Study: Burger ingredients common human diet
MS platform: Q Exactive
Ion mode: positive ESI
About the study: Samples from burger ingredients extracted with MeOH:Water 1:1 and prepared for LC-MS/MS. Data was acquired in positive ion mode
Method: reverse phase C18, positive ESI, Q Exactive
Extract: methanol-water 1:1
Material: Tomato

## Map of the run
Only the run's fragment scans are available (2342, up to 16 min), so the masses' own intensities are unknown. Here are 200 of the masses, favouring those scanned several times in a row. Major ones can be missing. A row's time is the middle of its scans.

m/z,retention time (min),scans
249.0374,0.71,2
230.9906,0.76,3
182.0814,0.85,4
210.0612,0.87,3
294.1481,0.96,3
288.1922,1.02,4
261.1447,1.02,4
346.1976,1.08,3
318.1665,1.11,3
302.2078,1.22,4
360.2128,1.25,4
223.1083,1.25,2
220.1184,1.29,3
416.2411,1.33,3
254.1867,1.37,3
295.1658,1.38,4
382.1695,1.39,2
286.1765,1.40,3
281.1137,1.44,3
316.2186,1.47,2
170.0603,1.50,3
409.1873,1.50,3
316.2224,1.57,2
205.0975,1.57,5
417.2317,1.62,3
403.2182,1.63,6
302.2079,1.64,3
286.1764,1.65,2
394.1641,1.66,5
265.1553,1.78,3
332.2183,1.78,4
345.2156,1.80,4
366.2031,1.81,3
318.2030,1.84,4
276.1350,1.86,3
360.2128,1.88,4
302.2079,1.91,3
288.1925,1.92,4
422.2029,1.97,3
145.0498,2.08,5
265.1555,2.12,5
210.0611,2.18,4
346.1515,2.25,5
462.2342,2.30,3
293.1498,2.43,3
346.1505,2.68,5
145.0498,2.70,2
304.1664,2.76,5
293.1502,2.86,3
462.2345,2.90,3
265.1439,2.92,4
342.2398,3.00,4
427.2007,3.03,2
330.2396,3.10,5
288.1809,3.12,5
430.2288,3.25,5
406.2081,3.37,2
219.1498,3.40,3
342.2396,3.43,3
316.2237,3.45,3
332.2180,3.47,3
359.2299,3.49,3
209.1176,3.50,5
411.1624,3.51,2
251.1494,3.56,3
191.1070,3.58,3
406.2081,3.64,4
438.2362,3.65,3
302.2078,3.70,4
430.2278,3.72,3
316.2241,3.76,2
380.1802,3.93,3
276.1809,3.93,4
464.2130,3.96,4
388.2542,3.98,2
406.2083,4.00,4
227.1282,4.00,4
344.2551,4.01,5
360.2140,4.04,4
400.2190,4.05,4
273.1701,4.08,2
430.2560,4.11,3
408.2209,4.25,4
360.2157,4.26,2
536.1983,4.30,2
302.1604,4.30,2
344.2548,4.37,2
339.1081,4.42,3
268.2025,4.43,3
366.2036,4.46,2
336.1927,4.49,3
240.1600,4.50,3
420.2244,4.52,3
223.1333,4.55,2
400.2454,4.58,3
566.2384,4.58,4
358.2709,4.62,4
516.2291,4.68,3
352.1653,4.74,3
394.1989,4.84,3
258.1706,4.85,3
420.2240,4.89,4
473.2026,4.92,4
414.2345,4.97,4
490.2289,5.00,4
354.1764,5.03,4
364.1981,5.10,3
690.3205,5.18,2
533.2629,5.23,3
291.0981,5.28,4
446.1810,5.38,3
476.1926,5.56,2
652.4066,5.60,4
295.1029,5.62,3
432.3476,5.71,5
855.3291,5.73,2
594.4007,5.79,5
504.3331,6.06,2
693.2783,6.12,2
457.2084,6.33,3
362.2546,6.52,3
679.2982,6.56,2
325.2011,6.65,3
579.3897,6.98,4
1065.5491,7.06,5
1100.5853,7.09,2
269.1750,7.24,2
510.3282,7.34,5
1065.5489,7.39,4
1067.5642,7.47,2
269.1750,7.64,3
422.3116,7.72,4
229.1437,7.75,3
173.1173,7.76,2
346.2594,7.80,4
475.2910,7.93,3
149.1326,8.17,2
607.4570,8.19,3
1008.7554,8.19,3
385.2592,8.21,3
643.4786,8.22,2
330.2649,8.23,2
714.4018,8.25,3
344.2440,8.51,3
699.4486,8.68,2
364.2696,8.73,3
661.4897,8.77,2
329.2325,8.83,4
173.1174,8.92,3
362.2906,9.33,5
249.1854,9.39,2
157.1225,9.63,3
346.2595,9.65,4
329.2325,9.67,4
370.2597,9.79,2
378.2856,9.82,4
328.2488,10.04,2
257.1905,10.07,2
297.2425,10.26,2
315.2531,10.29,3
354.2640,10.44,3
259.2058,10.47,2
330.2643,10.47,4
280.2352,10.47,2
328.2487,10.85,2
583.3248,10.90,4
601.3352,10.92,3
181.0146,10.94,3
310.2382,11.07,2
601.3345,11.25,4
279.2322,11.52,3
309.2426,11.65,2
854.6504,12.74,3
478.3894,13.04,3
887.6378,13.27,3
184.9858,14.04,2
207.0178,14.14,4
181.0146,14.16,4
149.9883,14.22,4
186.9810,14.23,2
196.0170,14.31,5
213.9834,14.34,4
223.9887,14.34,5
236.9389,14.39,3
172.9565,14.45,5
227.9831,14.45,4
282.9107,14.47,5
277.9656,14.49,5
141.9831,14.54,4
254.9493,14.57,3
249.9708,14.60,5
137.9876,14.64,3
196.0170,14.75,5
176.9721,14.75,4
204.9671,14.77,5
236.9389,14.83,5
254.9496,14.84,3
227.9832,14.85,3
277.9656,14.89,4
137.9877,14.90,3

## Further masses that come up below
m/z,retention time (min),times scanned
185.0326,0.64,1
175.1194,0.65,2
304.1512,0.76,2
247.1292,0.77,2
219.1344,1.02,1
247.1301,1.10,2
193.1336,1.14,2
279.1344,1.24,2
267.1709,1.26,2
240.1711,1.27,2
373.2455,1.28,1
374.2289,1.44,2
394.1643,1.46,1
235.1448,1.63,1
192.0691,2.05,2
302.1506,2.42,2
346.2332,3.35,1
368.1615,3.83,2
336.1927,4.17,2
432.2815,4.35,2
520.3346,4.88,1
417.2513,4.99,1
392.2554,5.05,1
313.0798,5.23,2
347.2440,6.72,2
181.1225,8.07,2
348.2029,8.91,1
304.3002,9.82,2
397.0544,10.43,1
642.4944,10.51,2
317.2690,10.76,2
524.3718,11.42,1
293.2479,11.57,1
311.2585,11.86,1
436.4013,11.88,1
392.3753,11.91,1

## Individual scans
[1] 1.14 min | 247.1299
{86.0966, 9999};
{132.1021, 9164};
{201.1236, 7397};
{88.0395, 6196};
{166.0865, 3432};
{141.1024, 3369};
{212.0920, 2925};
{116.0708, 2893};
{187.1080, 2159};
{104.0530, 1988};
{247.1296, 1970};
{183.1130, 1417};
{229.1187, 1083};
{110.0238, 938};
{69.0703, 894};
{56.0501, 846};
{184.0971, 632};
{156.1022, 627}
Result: Putatively aspartylleucine (C10H18N2O5, [M+H]+): CC(C)CC(NC(=O)C(N)CC(=O)O)C(=O)O Isomers are not excluded.
Peaks:
  56.0501: C3H6N+
  69.0703: C5H9+
  86.0966: C5H12N+
  88.0395: C3H6NO2+
  110.0238: C5H4NO2+
  116.0708: C5H10NO2+
  132.1021: C6H14NO2+
  141.1024: C7H13N2O+
  156.1022: C8H14NO2+ (C2H5NO3 lost)
  166.0865: C9H12NO2+
  183.1130: C9H15N2O2+ (CH2O2 + H2O lost)
  184.0971: C9H14NO3+ (CH5NO2 lost)
  187.1080: C8H15N2O3+ (C2H4O2 lost)
  201.1236: C9H17N2O3+ (CH2O2 lost)
  212.0920: C10H14NO4+ (H2O + NH3 lost)
  229.1187: C10H17N2O4+ (H2O lost)
  247.1296: precursor

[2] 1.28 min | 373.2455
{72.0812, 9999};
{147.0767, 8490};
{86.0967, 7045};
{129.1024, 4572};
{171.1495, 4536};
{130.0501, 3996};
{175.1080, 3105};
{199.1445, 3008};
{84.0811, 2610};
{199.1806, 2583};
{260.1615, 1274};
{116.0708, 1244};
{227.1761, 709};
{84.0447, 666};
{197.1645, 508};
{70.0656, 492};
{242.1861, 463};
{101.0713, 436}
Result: [M+H]+ of C17H32N4O5; a weak lead is Ile-Ile-Gln, CCC(C)C(N)C(=O)NC(C(=O)NC(CCC(N)=O)C(=O)O)C(C)CC or something close to it. Estimated probability 0.52.
Peaks:
  70.0656: C4H8N+
  72.0812: C4H10N+
  84.0447: C4H6NO+
  84.0811: C5H10N+
  86.0967: C5H12N+
  101.0713: C4H9N2O+
  116.0708: C5H10NO2+
  129.1024: C6H13N2O+
  130.0501: C5H8NO3+
  147.0767: C5H11N2O3+
  171.1495: C9H19N2O+
  175.1080: C7H15N2O3+
  197.1645: C11H21N2O+
  199.1445: C10H19N2O2+
  199.1806: C11H23N2O+
  227.1761: C12H23N2O2+
  242.1861: C12H24N3O2+
  260.1615: C11H22N3O4+
Possible structures for C17H32N4O5 [M+H]+ (probability):
  Ile-Ile-Gln, CCC(C)C(N)C(=O)NC(C(=O)NC(CCC(N)=O)C(=O)O)C(C)CC, p=0.16
  Ile-Leu-Gln, CCC(C)C(N)C(=O)NC(CC(C)C)C(=O)NC(CCC(N)=O)C(=O)O, p=0.05
  Leu-Ile-Gln, CCC(C)C(NC(=O)C(N)CC(C)C)C(=O)NC(CCC(N)=O)C(=O)O, p=0.04
  Leu-Leu-Gln, CC(C)CC(N)C(=O)NC(CC(C)C)C(=O)NC(CCC(N)=O)C(=O)O, p=0.04
  not listed, p=0.71

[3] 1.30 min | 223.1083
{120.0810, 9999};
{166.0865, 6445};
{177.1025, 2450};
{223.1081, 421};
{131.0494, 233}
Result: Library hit: Glycyl-L-phenylalanine; C11H14N2O3; [M+H]+; NCC(=O)NC(Cc1ccccc1)C(=O)O.
Peaks:
  120.0810: C8H10N+ phenylalanine immonium
  131.0494: C9H7O+ (C2H8N2O2 lost)
  166.0865: C9H12NO2+ (*NC(Cc1ccccc1)C(=O)O)
  177.1025: C10H13N2O+ (CH2O2 lost)
  223.1081: precursor

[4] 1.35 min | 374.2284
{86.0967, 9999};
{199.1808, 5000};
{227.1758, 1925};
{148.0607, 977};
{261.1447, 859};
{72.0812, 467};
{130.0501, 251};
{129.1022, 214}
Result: [M+H]+ of C17H31N3O6; a weak lead is Ile-Ile-Glu, CCC(C)C(N)C(=O)NC(C(=O)NC(CCC(=O)O)C(=O)O)C(C)CC or something close to it. Estimated probability 0.51.
Peaks:
  72.0812: C4H10N+
  86.0967: C5H12N+
  148.0607: C5H10NO4+
  199.1808: C11H23N2O+
  227.1758: C12H23N2O2+
  261.1447: C11H21N2O5+
Possible structures for C17H31N3O6 [M+H]+ (probability):
  Ile-Ile-Glu, CCC(C)C(N)C(=O)NC(C(=O)NC(CCC(=O)O)C(=O)O)C(C)CC, p=0.17
  Leu-Leu-Glu, CC(C)CC(N)C(=O)NC(CC(C)C)C(=O)NC(CCC(=O)O)C(=O)O, p=0.10
  Ile-Leu-Glu, CCC(C)C(N)C(=O)NC(CC(C)C)C(=O)NC(CCC(=O)O)C(=O)O, p=0.07
  Leu-Ile-Glu, CCC(C)C(NC(=O)C(N)CC(C)C)C(=O)NC(CCC(=O)O)C(=O)O, p=0.05
  not listed, p=0.61

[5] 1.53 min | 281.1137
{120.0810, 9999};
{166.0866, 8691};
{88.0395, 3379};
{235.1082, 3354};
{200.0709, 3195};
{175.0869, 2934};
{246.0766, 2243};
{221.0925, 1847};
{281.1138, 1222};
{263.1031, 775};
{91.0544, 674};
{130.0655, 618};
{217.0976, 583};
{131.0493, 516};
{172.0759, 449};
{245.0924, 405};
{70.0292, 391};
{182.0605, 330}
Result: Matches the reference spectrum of Asp-Phe. Formula C13H16N2O5, ion [M+H]+, structure O=C(NC(Cc1ccccc1)C(=O)O)C(N)CC(=O)O.
Peaks:
  70.0292: C3H4NO+
  88.0395: C3H6NO2+
  91.0544: C7H7+ benzyl/tropylium
  120.0810: C8H10N+ phenylalanine immonium
  130.0655: C9H8N+
  131.0493: C9H7O+
  166.0866: C9H12NO2+ (*NC(Cc1ccccc1)C(=O)O)
  172.0759: C11H10NO+
  175.0869: C10H11N2O+
  182.0605: C12H8NO+
  200.0709: C12H10NO2+
  217.0976: C12H13N2O2+ (CH2O2 + H2O lost)
  221.0925: C11H13N2O3+ (*C(N)C(=O)NC(Cc1ccccc1)C(=O)O)
  235.1082: C12H15N2O3+ (CH2O2 lost)
  245.0924: C13H13N2O3+ (2 H2O lost)
  246.0766: C13H12NO4+ (H2O + NH3 lost)
  263.1031: C13H15N2O4+ (H2O lost)
  281.1138: precursor

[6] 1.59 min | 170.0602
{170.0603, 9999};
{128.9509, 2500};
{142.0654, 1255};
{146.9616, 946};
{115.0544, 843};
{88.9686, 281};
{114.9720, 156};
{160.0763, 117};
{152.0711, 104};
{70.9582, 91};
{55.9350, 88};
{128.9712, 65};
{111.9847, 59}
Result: [M+H-H2O]+ of C11H9NO2; best candidate, uncertain: Indoleacrylic acid, O=C(O)C=Cc1c[nH]c2ccccc12.

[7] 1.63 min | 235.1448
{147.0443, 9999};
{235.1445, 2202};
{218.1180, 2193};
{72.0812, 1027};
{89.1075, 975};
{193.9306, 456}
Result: [M+H]+ of C13H18N2O2, probably Coumaroyl putrescin, NCCCCNC(=O)C=Cc1ccc(O)cc1. Estimated probability 0.90.
Peaks:
  72.0812: C4H10N+ (*CCCCN)
  89.1075: C4H13N2+ (*NCCCCN)
  147.0443: C9H7O2+ coumaroyl acylium
  218.1180: C13H16NO2+ (NH3 lost)
  235.1445: precursor
Possible structures for C13H18N2O2 [M+H]+ (probability):
  Coumaroyl putrescin, NCCCCNC(=O)C=Cc1ccc(O)cc1, p=0.90
  not listed, p=0.10

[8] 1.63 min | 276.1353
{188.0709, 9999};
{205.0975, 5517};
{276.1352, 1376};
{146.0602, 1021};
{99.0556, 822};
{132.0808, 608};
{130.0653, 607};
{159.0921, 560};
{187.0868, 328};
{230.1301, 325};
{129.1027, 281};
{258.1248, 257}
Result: [M+H]+ of C14H17N3O3; probably Alanyl-tryptophan, CC(N)C(=O)NC(Cc1c[nH]c2ccccc12)C(=O)O or a near isomer. Estimated probability 0.74. Class: Carboxylic acids and derivatives.
Peaks:
  99.0556: C4H7N2O+
  130.0653: C9H8N+
  132.0808: C9H10N+
  146.0602: C9H8NO+
  159.0921: C10H11N2+
  188.0709: C11H10NO2+ (C3H8N2O lost)
  205.0975: C11H13N2O2+ (C3H5NO lost)
  276.1352: precursor

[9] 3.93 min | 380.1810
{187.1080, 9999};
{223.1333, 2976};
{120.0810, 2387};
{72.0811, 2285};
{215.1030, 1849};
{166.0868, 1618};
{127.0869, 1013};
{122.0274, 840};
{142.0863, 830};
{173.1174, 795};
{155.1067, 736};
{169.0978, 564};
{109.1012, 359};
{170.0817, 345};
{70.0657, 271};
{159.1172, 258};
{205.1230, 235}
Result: [M+H]+ of C18H25N3O6; a weak lead is Asp-Val-Phe, CC(C)C(NC(=O)C(N)CC(=O)O)C(=O)NC(Cc1ccccc1)C(=O)O or something close to it. This scan alone may not settle the call. Estimated probability 0.52.
Peaks:
  72.0811: C4H10N+
  120.0810: C8H10N+
  127.0869: C6H11N2O+
  142.0863: C7H12NO2+
  155.1067: C9H15O2+
  166.0868: C9H12NO2+
  169.0978: C8H13N2O2+
  173.1174: C9H17O3+
  187.1080: C8H15N2O3+
  215.1030: C9H15N2O4+
  223.1333: C13H19O3+

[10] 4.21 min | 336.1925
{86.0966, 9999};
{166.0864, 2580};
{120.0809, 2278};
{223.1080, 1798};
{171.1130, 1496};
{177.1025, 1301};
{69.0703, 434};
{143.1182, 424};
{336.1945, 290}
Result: [M+H]+ of C17H25N3O4; a weak lead is Ile-Gly-Phe, CCC(C)C(N)C(=O)NCC(=O)NC(Cc1ccccc1)C(=O)O or something close to it. Estimated probability 0.61.
Peaks:
  69.0703: C5H9+
  86.0966: C5H12N+
  120.0809: C8H10N+
  143.1182: C7H15N2O+
  166.0864: C9H12NO2+
  171.1130: C8H15N2O2+
  177.1025: C10H13N2O+
  223.1080: C11H15N2O3+
  336.1945: precursor

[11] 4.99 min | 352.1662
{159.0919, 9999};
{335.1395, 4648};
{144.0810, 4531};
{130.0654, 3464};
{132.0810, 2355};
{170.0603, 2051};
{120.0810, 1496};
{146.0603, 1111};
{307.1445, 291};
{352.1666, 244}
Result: Neutral formula C20H21N3O3 ([M+H]+); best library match Trp-Phe, SMILES NC(Cc1c[nH]c2ccccc12)C(=O)NC(Cc1ccccc1)C(=O)O. Isomers are not excluded.
Peaks:
  120.0810: C8H10N+ phenylalanine immonium
  130.0654: C9H8N+ indolylmethyl (quinolinium)
  132.0810: C9H10N+ (*Cc1c[nH]c2ccccc12)
  144.0810: C10H10N+
  146.0603: C9H8NO+
  159.0919: C10H11N2+ tryptophan immonium
  170.0603: C11H8NO+
  307.1445: C19H19N2O2+ (CH3NO lost)
  335.1395: C20H19N2O3+ (NH3 lost)
  352.1666: precursor

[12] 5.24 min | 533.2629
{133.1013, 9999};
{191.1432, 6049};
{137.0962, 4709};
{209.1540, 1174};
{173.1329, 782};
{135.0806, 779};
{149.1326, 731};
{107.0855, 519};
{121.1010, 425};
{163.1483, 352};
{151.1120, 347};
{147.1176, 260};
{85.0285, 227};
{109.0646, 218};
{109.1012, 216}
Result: [M+H]+ of C25H40O12; a weak lead is CC1=CC(=O)CC(C)(C)C1C=CC(C)OC1OC(CO)C(O)C(O)C1OC1OC(CO)C(O)C(O)C1O or something close to it. Estimated probability 0.51.
Peaks:
  107.0855: C8H11+
  121.1010: C9H13+
  133.1013: C10H13+
  135.0806: C9H11O+
  137.0962: C9H13O+
  149.1326: C11H17+
  173.1329: C13H17+
  191.1432: C13H19O+
  209.1540: C13H21O2+
Possible structures for C25H40O12 [M+H]+ (probability):
  CC1=CC(=O)CC(C)(C)C1C=CC(C)OC1OC(CO)C(O)C(O)C1OC1OC(CO)C(O)C(O)C1O, p=0.12
  CC1=CC(=O)CC(C)(C)C1C=CC(C)OC1OC(COC2OC(CO)C(O)C(O)C2O)C(O)C(O)C1O, p=0.11
  not listed, p=0.77

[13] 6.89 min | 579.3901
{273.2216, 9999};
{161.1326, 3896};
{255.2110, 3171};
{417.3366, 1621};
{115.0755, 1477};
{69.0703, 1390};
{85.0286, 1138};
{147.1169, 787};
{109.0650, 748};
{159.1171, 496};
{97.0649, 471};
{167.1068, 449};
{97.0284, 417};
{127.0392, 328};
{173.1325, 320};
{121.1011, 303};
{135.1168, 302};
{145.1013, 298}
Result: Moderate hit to Timosaponin a1, CC1CCC2(OC1)OC1CC3C4CCC5CC(OC6OC(CO)C(O)C(O)C6O)CCC5(C)C4CCC3(C)C1C2C; C33H54O8 as [M+H]+. The formula is firmer than the structure.
Peaks:
  69.0703: C5H9+
  85.0286: C4H5O2+
  97.0284: C5H5O2+
  115.0755: C6H11O2+
  121.1011: C9H13+
  127.0392: C6H7O3+
  145.1013: C11H13+
  147.1169: C11H15+
  159.1171: C12H15+
  161.1326: C12H17+
  173.1325: C13H17+
  255.2110: C19H27+
  273.2216: C19H29O+

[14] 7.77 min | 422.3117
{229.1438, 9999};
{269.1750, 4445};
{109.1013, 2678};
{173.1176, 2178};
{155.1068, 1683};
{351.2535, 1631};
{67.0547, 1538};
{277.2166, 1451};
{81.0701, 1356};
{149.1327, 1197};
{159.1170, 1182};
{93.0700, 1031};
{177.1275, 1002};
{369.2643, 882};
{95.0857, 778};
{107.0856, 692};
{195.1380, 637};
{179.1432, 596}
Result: Probably MG 18:1;O3, C21H40O7, as [M+NH4]+. Estimated probability 0.73.
Peaks:
  67.0547: C5H7+
  81.0701: C6H9+
  93.0700: C7H9+
  95.0857: C7H11+
  107.0856: C8H11+
  109.1013: C8H13+
  149.1327: C11H17+
  155.1068: C9H15O2+
  159.1170: C12H15+
  173.1176: C9H17O3+
  177.1275: C12H17O+
  179.1432: C12H19O+
  195.1380: C12H19O2+
  229.1438: C12H21O4+
  277.2166: C18H29O2+
  351.2535: C21H35O4+
  369.2643: C21H37O5+ (2 H2O + NH3 lost)

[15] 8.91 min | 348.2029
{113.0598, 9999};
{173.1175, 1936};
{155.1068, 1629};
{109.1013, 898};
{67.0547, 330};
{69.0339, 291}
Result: [M+NH4]+ of C16H26O7; best candidate, uncertain: Tetraethylene glycol dimethacrylate, C=C(C)C(=O)OCCOCCOCCOCCOC(=O)C(=C)C. Estimated probability 0.60.
Peaks:
  109.1013: C8H13+
  113.0598: C6H9O2+
  155.1068: C9H15O2+
  173.1175: C9H17O3+
Possible structures for C16H26O7 [M+NH4]+ (probability):
  Tetraethylene glycol dimethacrylate, C=C(C)C(=O)OCCOCCOCCOCCOC(=O)C(=C)C, p=0.60
  not listed, p=0.40

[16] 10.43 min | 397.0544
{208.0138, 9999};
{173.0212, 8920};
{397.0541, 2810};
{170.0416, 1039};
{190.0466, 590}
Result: C16H11ClF6N2O, seen as [M+H]+. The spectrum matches Fluopyram, c1c(C(F)(F)F)cnc(CCNC(=O)c2ccccc2C(F)(F)F)c1Cl (MSI level 2).
Peaks:
  170.0416: C8H6F2NO+
  173.0212: C8H4F3O+ (*C(=O)c1ccccc1C(F)(F)F)
  190.0466: C11H6F2N+
  208.0138: C8H6ClF3N+ (*CCc1ncc(C(F)(F)F)cc1Cl)
  397.0541: precursor

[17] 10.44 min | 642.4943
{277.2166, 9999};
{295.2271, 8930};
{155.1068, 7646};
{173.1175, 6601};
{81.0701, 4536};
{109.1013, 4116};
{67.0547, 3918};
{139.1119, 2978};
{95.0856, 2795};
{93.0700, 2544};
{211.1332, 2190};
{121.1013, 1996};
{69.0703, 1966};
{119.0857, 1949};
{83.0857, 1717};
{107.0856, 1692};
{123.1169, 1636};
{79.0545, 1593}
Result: A weak lead: FA 18:2;O2, C18H32O4, [2M+NH4]+. This ion alone may not settle the call. Estimated probability 0.79.
Peaks:
  67.0547: C5H7+
  69.0703: C5H9+
  79.0545: C6H7+
  81.0701: C6H9+
  83.0857: C6H11+
  93.0700: C7H9+
  95.0856: C7H11+
  107.0856: C8H11+
  109.1013: C8H13+
  119.0857: C9H11+
  121.1013: C9H13+
  123.1169: C9H15+
  139.1119: C9H15O+
  155.1068: C9H15O2+
  173.1175: C9H17O3+
  211.1332: C12H19O3+
  277.2166: C18H29O2+
  295.2271: C18H31O3+

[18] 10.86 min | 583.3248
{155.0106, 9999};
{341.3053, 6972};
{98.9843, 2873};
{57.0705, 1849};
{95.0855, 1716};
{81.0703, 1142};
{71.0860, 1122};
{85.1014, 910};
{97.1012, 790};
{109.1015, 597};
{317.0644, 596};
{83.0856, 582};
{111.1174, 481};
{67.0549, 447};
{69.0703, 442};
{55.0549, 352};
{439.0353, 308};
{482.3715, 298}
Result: Probably LPI 18:0, C27H53O12P, as [M+H-H2O]+. Estimated probability 0.83.
Peaks:
  57.0705: C4H9+
  67.0549: C5H7+
  69.0703: C5H9+
  71.0860: C5H11+
  81.0703: C6H9+
  83.0856: C6H11+
  85.1014: C6H13+
  95.0855: C7H11+
  97.1012: C7H13+
  98.9843: H4O4P+
  109.1015: C8H13+
  111.1174: C8H15+
  155.0106: C3H8O5P+
  317.0644: C9H18O10P+
  341.3053: C21H41O3+

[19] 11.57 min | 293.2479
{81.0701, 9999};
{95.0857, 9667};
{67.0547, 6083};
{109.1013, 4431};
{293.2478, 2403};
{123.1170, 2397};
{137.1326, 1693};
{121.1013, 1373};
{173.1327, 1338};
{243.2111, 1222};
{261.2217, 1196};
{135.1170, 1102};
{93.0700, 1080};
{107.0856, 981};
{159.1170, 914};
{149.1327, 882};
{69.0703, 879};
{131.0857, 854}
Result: A weak lead: FA 18:3 methyl ester, C19H32O2, [M+H]+. Estimated probability 0.59.
Peaks:
  67.0547: C5H7+
  69.0703: C5H9+
  81.0701: C6H9+
  93.0700: C7H9+
  95.0857: C7H11+
  107.0856: C8H11+
  109.1013: C8H13+
  121.1013: C9H13+
  123.1170: C9H15+
  131.0857: C10H11+
  135.1170: C10H15+
  137.1326: C10H17+
  149.1327: C11H17+
  159.1170: C12H15+
  243.2111: C18H27+
  261.2217: C18H29O+ (CH4O lost)
  293.2478: precursor

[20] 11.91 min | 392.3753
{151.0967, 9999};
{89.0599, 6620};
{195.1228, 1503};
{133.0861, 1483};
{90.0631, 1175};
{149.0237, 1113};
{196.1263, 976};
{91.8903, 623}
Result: [M+NH4]+ of C22H46O4; a weak lead is 2-[2-(2-hexadecoxyethoxy)ethoxy]ethanol, CCCCCCCCCCCCCCCCOCCOCCOCCO or something close to it. This scan alone may not settle the call. Estimated probability 0.61.
Peaks:
  151.0967: C6H15O4+

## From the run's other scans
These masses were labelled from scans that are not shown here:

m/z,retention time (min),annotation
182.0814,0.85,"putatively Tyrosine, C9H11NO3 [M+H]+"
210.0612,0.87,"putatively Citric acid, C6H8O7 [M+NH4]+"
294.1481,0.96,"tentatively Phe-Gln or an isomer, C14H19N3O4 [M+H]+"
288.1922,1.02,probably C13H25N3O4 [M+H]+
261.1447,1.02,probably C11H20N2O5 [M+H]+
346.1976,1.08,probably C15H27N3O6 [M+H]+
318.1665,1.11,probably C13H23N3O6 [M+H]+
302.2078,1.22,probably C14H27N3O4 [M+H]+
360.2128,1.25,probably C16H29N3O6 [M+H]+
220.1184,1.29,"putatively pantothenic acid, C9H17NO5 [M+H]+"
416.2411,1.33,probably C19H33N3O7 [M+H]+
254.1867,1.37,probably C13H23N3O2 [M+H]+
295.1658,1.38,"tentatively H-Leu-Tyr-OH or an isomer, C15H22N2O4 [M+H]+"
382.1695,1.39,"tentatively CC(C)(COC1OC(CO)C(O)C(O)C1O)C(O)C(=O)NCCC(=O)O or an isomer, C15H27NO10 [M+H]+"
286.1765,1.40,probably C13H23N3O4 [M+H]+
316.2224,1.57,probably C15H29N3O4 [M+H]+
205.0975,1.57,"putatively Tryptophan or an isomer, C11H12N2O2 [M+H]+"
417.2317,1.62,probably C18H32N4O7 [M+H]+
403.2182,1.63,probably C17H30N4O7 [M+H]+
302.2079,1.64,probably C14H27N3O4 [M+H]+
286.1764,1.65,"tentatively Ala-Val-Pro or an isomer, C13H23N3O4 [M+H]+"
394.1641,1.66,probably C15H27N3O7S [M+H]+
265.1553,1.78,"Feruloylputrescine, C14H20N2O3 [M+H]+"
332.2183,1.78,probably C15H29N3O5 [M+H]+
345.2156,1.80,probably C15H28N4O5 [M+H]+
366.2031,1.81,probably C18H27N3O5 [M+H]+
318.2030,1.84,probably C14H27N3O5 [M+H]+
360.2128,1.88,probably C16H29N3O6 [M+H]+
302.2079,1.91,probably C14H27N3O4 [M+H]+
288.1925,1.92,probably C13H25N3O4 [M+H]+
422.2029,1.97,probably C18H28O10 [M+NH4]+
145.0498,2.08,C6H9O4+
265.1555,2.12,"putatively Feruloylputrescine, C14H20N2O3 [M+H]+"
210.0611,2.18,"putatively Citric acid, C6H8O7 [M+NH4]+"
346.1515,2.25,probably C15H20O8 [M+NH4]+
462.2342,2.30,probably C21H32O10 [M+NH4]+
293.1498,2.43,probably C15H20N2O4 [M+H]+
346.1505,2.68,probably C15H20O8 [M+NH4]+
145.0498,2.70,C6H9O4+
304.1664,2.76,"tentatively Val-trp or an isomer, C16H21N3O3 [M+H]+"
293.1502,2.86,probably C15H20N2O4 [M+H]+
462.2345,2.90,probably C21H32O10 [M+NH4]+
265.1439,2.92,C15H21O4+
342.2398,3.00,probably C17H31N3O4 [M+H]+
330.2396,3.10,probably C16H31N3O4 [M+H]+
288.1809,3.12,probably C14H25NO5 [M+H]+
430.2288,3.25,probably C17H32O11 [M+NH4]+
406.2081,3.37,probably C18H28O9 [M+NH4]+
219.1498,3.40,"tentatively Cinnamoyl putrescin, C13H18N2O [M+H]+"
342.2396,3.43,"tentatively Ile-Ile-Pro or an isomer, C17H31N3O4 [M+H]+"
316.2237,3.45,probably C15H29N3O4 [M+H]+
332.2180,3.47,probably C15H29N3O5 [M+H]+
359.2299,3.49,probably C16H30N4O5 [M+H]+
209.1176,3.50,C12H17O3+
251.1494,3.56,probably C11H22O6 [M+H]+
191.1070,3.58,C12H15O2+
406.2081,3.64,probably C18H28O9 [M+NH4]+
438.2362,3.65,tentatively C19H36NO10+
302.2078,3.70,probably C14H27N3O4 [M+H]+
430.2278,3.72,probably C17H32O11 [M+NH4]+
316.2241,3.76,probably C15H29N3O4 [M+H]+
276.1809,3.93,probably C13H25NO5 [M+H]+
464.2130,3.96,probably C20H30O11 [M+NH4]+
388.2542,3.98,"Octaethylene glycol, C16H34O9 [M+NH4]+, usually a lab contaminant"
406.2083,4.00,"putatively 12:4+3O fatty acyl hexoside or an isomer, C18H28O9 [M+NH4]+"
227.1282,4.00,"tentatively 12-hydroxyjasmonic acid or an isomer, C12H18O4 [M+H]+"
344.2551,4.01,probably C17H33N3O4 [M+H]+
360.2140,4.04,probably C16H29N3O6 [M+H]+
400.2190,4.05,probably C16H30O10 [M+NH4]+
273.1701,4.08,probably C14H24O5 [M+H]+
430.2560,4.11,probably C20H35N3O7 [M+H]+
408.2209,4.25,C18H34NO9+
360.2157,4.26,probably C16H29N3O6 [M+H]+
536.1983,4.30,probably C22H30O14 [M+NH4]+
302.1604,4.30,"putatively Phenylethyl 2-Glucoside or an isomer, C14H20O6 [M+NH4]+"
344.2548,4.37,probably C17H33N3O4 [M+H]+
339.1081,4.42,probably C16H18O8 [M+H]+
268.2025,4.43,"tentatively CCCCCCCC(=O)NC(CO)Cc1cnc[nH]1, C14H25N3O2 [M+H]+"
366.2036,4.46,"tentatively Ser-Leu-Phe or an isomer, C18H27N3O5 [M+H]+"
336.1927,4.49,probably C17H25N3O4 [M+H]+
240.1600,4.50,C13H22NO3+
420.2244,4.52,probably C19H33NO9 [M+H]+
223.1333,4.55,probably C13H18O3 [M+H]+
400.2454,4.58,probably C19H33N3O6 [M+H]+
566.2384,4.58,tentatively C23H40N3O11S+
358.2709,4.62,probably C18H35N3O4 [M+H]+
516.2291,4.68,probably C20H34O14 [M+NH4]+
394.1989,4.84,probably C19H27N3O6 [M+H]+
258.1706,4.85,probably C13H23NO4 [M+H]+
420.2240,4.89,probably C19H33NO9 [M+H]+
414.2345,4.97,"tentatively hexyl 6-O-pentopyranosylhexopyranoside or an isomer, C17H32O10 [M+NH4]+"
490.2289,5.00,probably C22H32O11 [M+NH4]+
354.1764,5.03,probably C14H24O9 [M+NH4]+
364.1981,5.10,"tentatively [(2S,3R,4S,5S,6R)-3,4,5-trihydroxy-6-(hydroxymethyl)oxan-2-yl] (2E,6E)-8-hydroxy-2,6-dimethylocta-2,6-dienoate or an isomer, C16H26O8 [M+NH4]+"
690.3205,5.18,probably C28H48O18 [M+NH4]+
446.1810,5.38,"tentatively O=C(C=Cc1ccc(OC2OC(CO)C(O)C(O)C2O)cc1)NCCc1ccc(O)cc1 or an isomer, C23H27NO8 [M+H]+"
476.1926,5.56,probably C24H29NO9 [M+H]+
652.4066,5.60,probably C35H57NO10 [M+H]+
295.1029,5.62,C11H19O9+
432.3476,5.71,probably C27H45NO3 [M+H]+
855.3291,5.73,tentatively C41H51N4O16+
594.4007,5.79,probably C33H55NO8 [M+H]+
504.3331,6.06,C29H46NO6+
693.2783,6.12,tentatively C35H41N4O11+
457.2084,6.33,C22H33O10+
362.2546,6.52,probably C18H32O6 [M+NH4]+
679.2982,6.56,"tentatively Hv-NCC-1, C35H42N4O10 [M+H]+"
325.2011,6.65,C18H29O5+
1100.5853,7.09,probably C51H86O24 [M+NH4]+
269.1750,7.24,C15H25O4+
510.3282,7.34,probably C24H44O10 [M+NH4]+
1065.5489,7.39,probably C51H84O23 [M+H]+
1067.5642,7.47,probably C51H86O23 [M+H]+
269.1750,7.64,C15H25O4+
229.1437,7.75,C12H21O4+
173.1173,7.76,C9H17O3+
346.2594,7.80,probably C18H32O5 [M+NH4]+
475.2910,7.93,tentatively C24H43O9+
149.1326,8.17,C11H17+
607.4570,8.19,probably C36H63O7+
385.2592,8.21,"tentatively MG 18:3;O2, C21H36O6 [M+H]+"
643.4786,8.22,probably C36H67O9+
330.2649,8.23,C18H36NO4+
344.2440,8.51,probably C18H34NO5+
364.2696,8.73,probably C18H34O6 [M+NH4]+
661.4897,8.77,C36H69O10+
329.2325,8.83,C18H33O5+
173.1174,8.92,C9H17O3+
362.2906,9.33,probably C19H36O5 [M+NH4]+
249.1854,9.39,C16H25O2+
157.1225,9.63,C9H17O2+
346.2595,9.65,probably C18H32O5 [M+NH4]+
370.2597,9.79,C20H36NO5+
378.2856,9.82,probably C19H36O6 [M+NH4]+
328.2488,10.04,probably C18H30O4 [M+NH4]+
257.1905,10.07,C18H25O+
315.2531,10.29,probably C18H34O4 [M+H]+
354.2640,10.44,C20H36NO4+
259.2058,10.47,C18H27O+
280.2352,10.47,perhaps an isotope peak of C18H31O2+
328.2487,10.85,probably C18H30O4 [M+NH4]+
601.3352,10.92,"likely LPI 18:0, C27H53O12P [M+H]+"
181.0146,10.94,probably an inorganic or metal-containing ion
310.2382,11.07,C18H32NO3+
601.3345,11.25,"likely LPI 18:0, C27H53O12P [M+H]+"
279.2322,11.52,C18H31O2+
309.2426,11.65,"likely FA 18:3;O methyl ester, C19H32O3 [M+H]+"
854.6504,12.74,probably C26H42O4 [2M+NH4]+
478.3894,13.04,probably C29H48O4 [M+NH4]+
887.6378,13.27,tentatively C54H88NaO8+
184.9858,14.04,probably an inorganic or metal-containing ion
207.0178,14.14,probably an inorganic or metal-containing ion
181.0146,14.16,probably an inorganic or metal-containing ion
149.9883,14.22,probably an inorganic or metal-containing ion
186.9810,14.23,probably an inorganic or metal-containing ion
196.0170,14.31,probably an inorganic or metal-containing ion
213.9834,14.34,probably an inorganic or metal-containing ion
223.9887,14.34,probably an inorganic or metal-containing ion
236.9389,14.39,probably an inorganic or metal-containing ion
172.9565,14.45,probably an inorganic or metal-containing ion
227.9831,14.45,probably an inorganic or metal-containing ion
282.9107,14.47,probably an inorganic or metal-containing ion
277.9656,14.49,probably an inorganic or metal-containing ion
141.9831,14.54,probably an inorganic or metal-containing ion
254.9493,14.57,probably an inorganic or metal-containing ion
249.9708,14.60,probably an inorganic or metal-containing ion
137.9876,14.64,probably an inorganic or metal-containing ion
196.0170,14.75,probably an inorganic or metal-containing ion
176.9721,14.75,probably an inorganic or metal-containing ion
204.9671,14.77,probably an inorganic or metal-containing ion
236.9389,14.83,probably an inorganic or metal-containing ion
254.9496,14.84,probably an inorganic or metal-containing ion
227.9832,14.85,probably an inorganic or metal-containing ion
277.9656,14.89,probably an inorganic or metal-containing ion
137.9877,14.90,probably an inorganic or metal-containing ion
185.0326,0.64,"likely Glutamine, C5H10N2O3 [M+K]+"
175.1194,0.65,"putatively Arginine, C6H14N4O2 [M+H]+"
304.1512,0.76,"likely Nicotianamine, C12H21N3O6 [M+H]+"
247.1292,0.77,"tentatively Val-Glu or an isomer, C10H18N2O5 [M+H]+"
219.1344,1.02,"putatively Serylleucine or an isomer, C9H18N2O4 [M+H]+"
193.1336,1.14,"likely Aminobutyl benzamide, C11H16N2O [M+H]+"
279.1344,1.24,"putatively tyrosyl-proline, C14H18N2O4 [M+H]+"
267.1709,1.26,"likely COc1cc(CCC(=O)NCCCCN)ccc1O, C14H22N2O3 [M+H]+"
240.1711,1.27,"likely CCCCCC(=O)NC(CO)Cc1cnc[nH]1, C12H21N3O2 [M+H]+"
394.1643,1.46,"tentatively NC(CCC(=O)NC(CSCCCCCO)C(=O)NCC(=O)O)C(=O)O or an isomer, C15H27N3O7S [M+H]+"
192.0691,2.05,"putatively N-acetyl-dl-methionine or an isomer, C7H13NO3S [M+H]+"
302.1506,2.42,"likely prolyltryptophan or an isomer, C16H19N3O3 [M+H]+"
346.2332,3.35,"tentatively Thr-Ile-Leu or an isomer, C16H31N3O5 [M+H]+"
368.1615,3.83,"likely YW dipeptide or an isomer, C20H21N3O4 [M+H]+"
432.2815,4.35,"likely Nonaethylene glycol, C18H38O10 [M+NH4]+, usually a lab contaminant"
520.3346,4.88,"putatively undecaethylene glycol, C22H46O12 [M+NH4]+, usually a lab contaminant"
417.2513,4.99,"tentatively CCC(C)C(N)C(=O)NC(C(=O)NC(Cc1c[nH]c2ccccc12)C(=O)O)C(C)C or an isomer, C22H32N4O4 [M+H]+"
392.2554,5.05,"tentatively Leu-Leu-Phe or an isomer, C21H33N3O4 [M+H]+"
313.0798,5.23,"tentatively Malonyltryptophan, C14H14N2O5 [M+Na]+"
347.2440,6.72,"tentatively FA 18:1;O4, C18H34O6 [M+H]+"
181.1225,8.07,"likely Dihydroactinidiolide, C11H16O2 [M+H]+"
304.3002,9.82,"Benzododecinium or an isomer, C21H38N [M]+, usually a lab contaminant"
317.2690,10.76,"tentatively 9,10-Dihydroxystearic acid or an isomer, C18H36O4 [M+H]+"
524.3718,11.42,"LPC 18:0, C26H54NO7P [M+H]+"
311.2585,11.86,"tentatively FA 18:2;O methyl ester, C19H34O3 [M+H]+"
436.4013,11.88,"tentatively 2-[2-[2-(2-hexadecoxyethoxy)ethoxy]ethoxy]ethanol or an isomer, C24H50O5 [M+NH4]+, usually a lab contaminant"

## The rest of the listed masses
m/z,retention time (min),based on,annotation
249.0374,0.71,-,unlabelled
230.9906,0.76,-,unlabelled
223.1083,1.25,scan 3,"putatively Glycyl-L-phenylalanine, C11H14N2O3 [M+H]+"
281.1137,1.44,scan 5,"putatively Asp-Phe, C13H16N2O5 [M+H]+"
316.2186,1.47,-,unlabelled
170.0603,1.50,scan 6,"tentatively Indoleacrylic acid, C11H9NO2 [M+H-H2O]+"
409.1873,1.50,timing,probably [2M+H]+ of the molecule that gives 205.0975 (putatively Tryptophan or an isomer)
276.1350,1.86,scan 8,"likely Alanyl-tryptophan or an isomer, C14H17N3O3 [M+H]+"
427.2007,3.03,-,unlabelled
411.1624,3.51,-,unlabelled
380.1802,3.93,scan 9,"tentatively Asp-Val-Phe or an isomer, C18H25N3O6 [M+H]+"
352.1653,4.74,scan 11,"putatively Trp-Phe, C20H21N3O3 [M+H]+"
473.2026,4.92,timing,probably [M+H]+ of the molecule that gives 490.2289 (C22H32O11)
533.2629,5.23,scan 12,"tentatively CC1=CC(=O)CC(C)(C)C1C=CC(C)OC1OC(CO)C(O)C(O)C1OC1OC(CO)C(O)C(O)C1O or an isomer, C25H40O12 [M+H]+"
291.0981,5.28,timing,probably [M+H]+ of the molecule that gives 313.0798 (tentatively Malonyltryptophan)
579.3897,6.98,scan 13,"tentatively Timosaponin a1 or an isomer, C33H54O8 [M+H]+"
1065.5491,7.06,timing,probably [M+H-H2O]+ of the molecule that gives 1100.5853 (C51H86O24)
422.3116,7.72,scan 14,"likely MG 18:1;O3, C21H40O7 [M+NH4]+"
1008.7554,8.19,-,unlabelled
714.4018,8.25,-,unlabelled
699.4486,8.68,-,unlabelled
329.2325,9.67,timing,probably [M+H]+ of the molecule that gives 346.2595 (C18H32O5)
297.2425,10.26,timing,probably [M+H-H2O]+ of the molecule that gives 315.2531 (C18H34O4)
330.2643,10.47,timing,probably [M+NH4]+ of the molecule that gives 642.4944 (tentatively FA 18:2;O2)
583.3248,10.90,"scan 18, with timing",probably [M+H-H2O]+ of the molecule that gives 601.3352 (likely LPI 18:0)
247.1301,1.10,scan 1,"putatively aspartylleucine or an isomer, C10H18N2O5 [M+H]+"
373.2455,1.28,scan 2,"tentatively Ile-Ile-Gln or an isomer, C17H32N4O5 [M+H]+"
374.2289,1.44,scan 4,"tentatively Ile-Ile-Glu or an isomer, C17H31N3O6 [M+H]+"
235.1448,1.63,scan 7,"likely Coumaroyl putrescin, C13H18N2O2 [M+H]+"
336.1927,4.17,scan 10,"tentatively Ile-Gly-Phe or an isomer, C17H25N3O4 [M+H]+"
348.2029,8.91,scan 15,"tentatively Tetraethylene glycol dimethacrylate, C16H26O7 [M+NH4]+, usually a lab contaminant"
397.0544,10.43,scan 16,"putatively Fluopyram, C16H11ClF6N2O [M+H]+"
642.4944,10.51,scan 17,"tentatively FA 18:2;O2, C18H32O4 [2M+NH4]+"
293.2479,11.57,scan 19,"tentatively FA 18:3 methyl ester, C19H32O2 [M+H]+"
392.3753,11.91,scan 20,"tentatively 2-[2-(2-hexadecoxyethoxy)ethoxy]ethanol or an isomer, C22H46O4 [M+NH4]+, usually a lab contaminant"

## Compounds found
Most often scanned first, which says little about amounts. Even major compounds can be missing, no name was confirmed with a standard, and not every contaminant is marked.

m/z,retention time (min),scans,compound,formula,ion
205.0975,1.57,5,putatively Tryptophan or an isomer,C11H12N2O2,[M+H]+
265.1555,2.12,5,putatively Feruloylputrescine,C14H20N2O3,[M+H]+
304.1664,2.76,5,tentatively Val-trp or an isomer,C16H21N3O3,[M+H]+
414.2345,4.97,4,tentatively hexyl 6-O-pentopyranosylhexopyranoside or an isomer,C17H32O10,[M+NH4]+
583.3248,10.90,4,likely LPI 18:0,C27H53O12P,probably [M+H-H2O]+
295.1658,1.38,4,tentatively H-Leu-Tyr-OH or an isomer,C15H22N2O4,[M+H]+
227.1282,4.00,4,tentatively 12-hydroxyjasmonic acid or an isomer,C12H18O4,[M+H]+
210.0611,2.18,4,putatively Citric acid,C6H8O7,[M+NH4]+
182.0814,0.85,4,putatively Tyrosine,C9H11NO3,[M+H]+
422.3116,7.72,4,likely MG 18:1;O3,C21H40O7,[M+NH4]+
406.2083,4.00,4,putatively 12:4+3O fatty acyl hexoside or an isomer,C18H28O9,[M+NH4]+
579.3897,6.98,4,tentatively Timosaponin a1 or an isomer,C33H54O8,[M+H]+
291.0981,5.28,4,tentatively Malonyltryptophan,C14H14N2O5,probably [M+H]+
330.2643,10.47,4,tentatively FA 18:2;O2,C18H32O4,probably [M+NH4]+
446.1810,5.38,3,tentatively O=C(C=Cc1ccc(OC2OC(CO)C(O)C(O)C2O)cc1)NCCc1ccc(O)cc1 or an isomer,C23H27NO8,[M+H]+
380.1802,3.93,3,tentatively Asp-Val-Phe or an isomer,C18H25N3O6,[M+H]+
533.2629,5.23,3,tentatively CC1=CC(=O)CC(C)(C)C1C=CC(C)OC1OC(CO)C(O)C(O)C1OC1OC(CO)C(O)C(O)C1O or an isomer,C25H40O12,[M+H]+
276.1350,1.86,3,likely Alanyl-tryptophan or an isomer,C14H17N3O3,[M+H]+
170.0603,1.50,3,tentatively Indoleacrylic acid,C11H9NO2,[M+H-H2O]+
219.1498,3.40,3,tentatively Cinnamoyl putrescin,C13H18N2O,[M+H]+
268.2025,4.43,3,tentatively CCCCCCCC(=O)NC(CO)Cc1cnc[nH]1,C14H25N3O2,[M+H]+
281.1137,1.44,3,putatively Asp-Phe,C13H16N2O5,[M+H]+
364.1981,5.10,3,"tentatively [(2S,3R,4S,5S,6R)-3,4,5-trihydroxy-6-(hydroxymethyl)oxan-2-yl] (2E,6E)-8-hydroxy-2,6-dimethylocta-2,6-dienoate or an isomer",C16H26O8,[M+NH4]+
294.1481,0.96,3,tentatively Phe-Gln or an isomer,C14H19N3O4,[M+H]+
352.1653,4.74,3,putatively Trp-Phe,C20H21N3O3,[M+H]+
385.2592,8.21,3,tentatively MG 18:3;O2,C21H36O6,[M+H]+
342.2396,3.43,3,tentatively Ile-Ile-Pro or an isomer,C17H31N3O4,[M+H]+
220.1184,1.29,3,putatively pantothenic acid,C9H17NO5,[M+H]+
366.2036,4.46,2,tentatively Ser-Leu-Phe or an isomer,C18H27N3O5,[M+H]+
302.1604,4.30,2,putatively Phenylethyl 2-Glucoside or an isomer,C14H20O6,[M+NH4]+
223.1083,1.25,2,putatively Glycyl-L-phenylalanine,C11H14N2O3,[M+H]+
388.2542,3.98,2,"Octaethylene glycol, usually a lab contaminant",C16H34O9,[M+NH4]+
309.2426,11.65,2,likely FA 18:3;O methyl ester,C19H32O3,[M+H]+
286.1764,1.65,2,tentatively Ala-Val-Pro or an isomer,C13H23N3O4,[M+H]+
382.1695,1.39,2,tentatively CC(C)(COC1OC(CO)C(O)C(O)C1O)C(O)C(=O)NCCC(=O)O or an isomer,C15H27NO10,[M+H]+
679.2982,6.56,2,tentatively Hv-NCC-1,C35H42N4O10,[M+H]+
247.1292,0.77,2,tentatively Val-Glu or an isomer,C10H18N2O5,[M+H]+
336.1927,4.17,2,tentatively Ile-Gly-Phe or an isomer,C17H25N3O4,[M+H]+
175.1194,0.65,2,putatively Arginine,C6H14N4O2,[M+H]+
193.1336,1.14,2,likely Aminobutyl benzamide,C11H16N2O,[M+H]+
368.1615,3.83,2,likely YW dipeptide or an isomer,C20H21N3O4,[M+H]+
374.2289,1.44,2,tentatively Ile-Ile-Glu or an isomer,C17H31N3O6,[M+H]+
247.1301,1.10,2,putatively aspartylleucine or an isomer,C10H18N2O5,[M+H]+
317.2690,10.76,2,"tentatively 9,10-Dihydroxystearic acid or an isomer",C18H36O4,[M+H]+
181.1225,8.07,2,likely Dihydroactinidiolide,C11H16O2,[M+H]+
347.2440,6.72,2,tentatively FA 18:1;O4,C18H34O6,[M+H]+
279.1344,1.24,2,putatively tyrosyl-proline,C14H18N2O4,[M+H]+
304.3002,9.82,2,"Benzododecinium or an isomer, usually a lab contaminant",C21H38N,[M]+
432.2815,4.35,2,"likely Nonaethylene glycol, usually a lab contaminant",C18H38O10,[M+NH4]+
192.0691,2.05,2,putatively N-acetyl-dl-methionine or an isomer,C7H13NO3S,[M+H]+
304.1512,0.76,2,likely Nicotianamine,C12H21N3O6,[M+H]+
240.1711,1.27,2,likely CCCCCC(=O)NC(CO)Cc1cnc[nH]1,C12H21N3O2,[M+H]+
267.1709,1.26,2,likely COc1cc(CCC(=O)NCCCCN)ccc1O,C14H22N2O3,[M+H]+
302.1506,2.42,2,likely prolyltryptophan or an isomer,C16H19N3O3,[M+H]+
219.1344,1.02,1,putatively Serylleucine or an isomer,C9H18N2O4,[M+H]+
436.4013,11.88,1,"tentatively 2-[2-[2-(2-hexadecoxyethoxy)ethoxy]ethoxy]ethanol or an isomer, usually a lab contaminant",C24H50O5,[M+NH4]+
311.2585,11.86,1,tentatively FA 18:2;O methyl ester,C19H34O3,[M+H]+
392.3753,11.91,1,"tentatively 2-[2-(2-hexadecoxyethoxy)ethoxy]ethanol or an isomer, usually a lab contaminant",C22H46O4,[M+NH4]+
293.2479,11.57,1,tentatively FA 18:3 methyl ester,C19H32O2,[M+H]+
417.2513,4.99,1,tentatively CCC(C)C(N)C(=O)NC(C(=O)NC(Cc1c[nH]c2ccccc12)C(=O)O)C(C)C or an isomer,C22H32N4O4,[M+H]+
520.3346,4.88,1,"putatively undecaethylene glycol, usually a lab contaminant",C22H46O12,[M+NH4]+
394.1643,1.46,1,tentatively NC(CCC(=O)NC(CSCCCCCO)C(=O)NCC(=O)O)C(=O)O or an isomer,C15H27N3O7S,[M+H]+
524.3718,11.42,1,LPC 18:0,C26H54NO7P,[M+H]+
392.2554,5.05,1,tentatively Leu-Leu-Phe or an isomer,C21H33N3O4,[M+H]+
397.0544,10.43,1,putatively Fluopyram,C16H11ClF6N2O,[M+H]+
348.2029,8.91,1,"tentatively Tetraethylene glycol dimethacrylate, usually a lab contaminant",C16H26O7,[M+NH4]+
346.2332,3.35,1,tentatively Thr-Ile-Leu or an isomer,C16H31N3O5,[M+H]+
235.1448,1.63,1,likely Coumaroyl putrescin,C13H18N2O2,[M+H]+
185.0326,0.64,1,likely Glutamine,C5H10N2O3,[M+K]+
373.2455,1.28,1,tentatively Ile-Ile-Gln or an isomer,C17H32N4O5,[M+H]+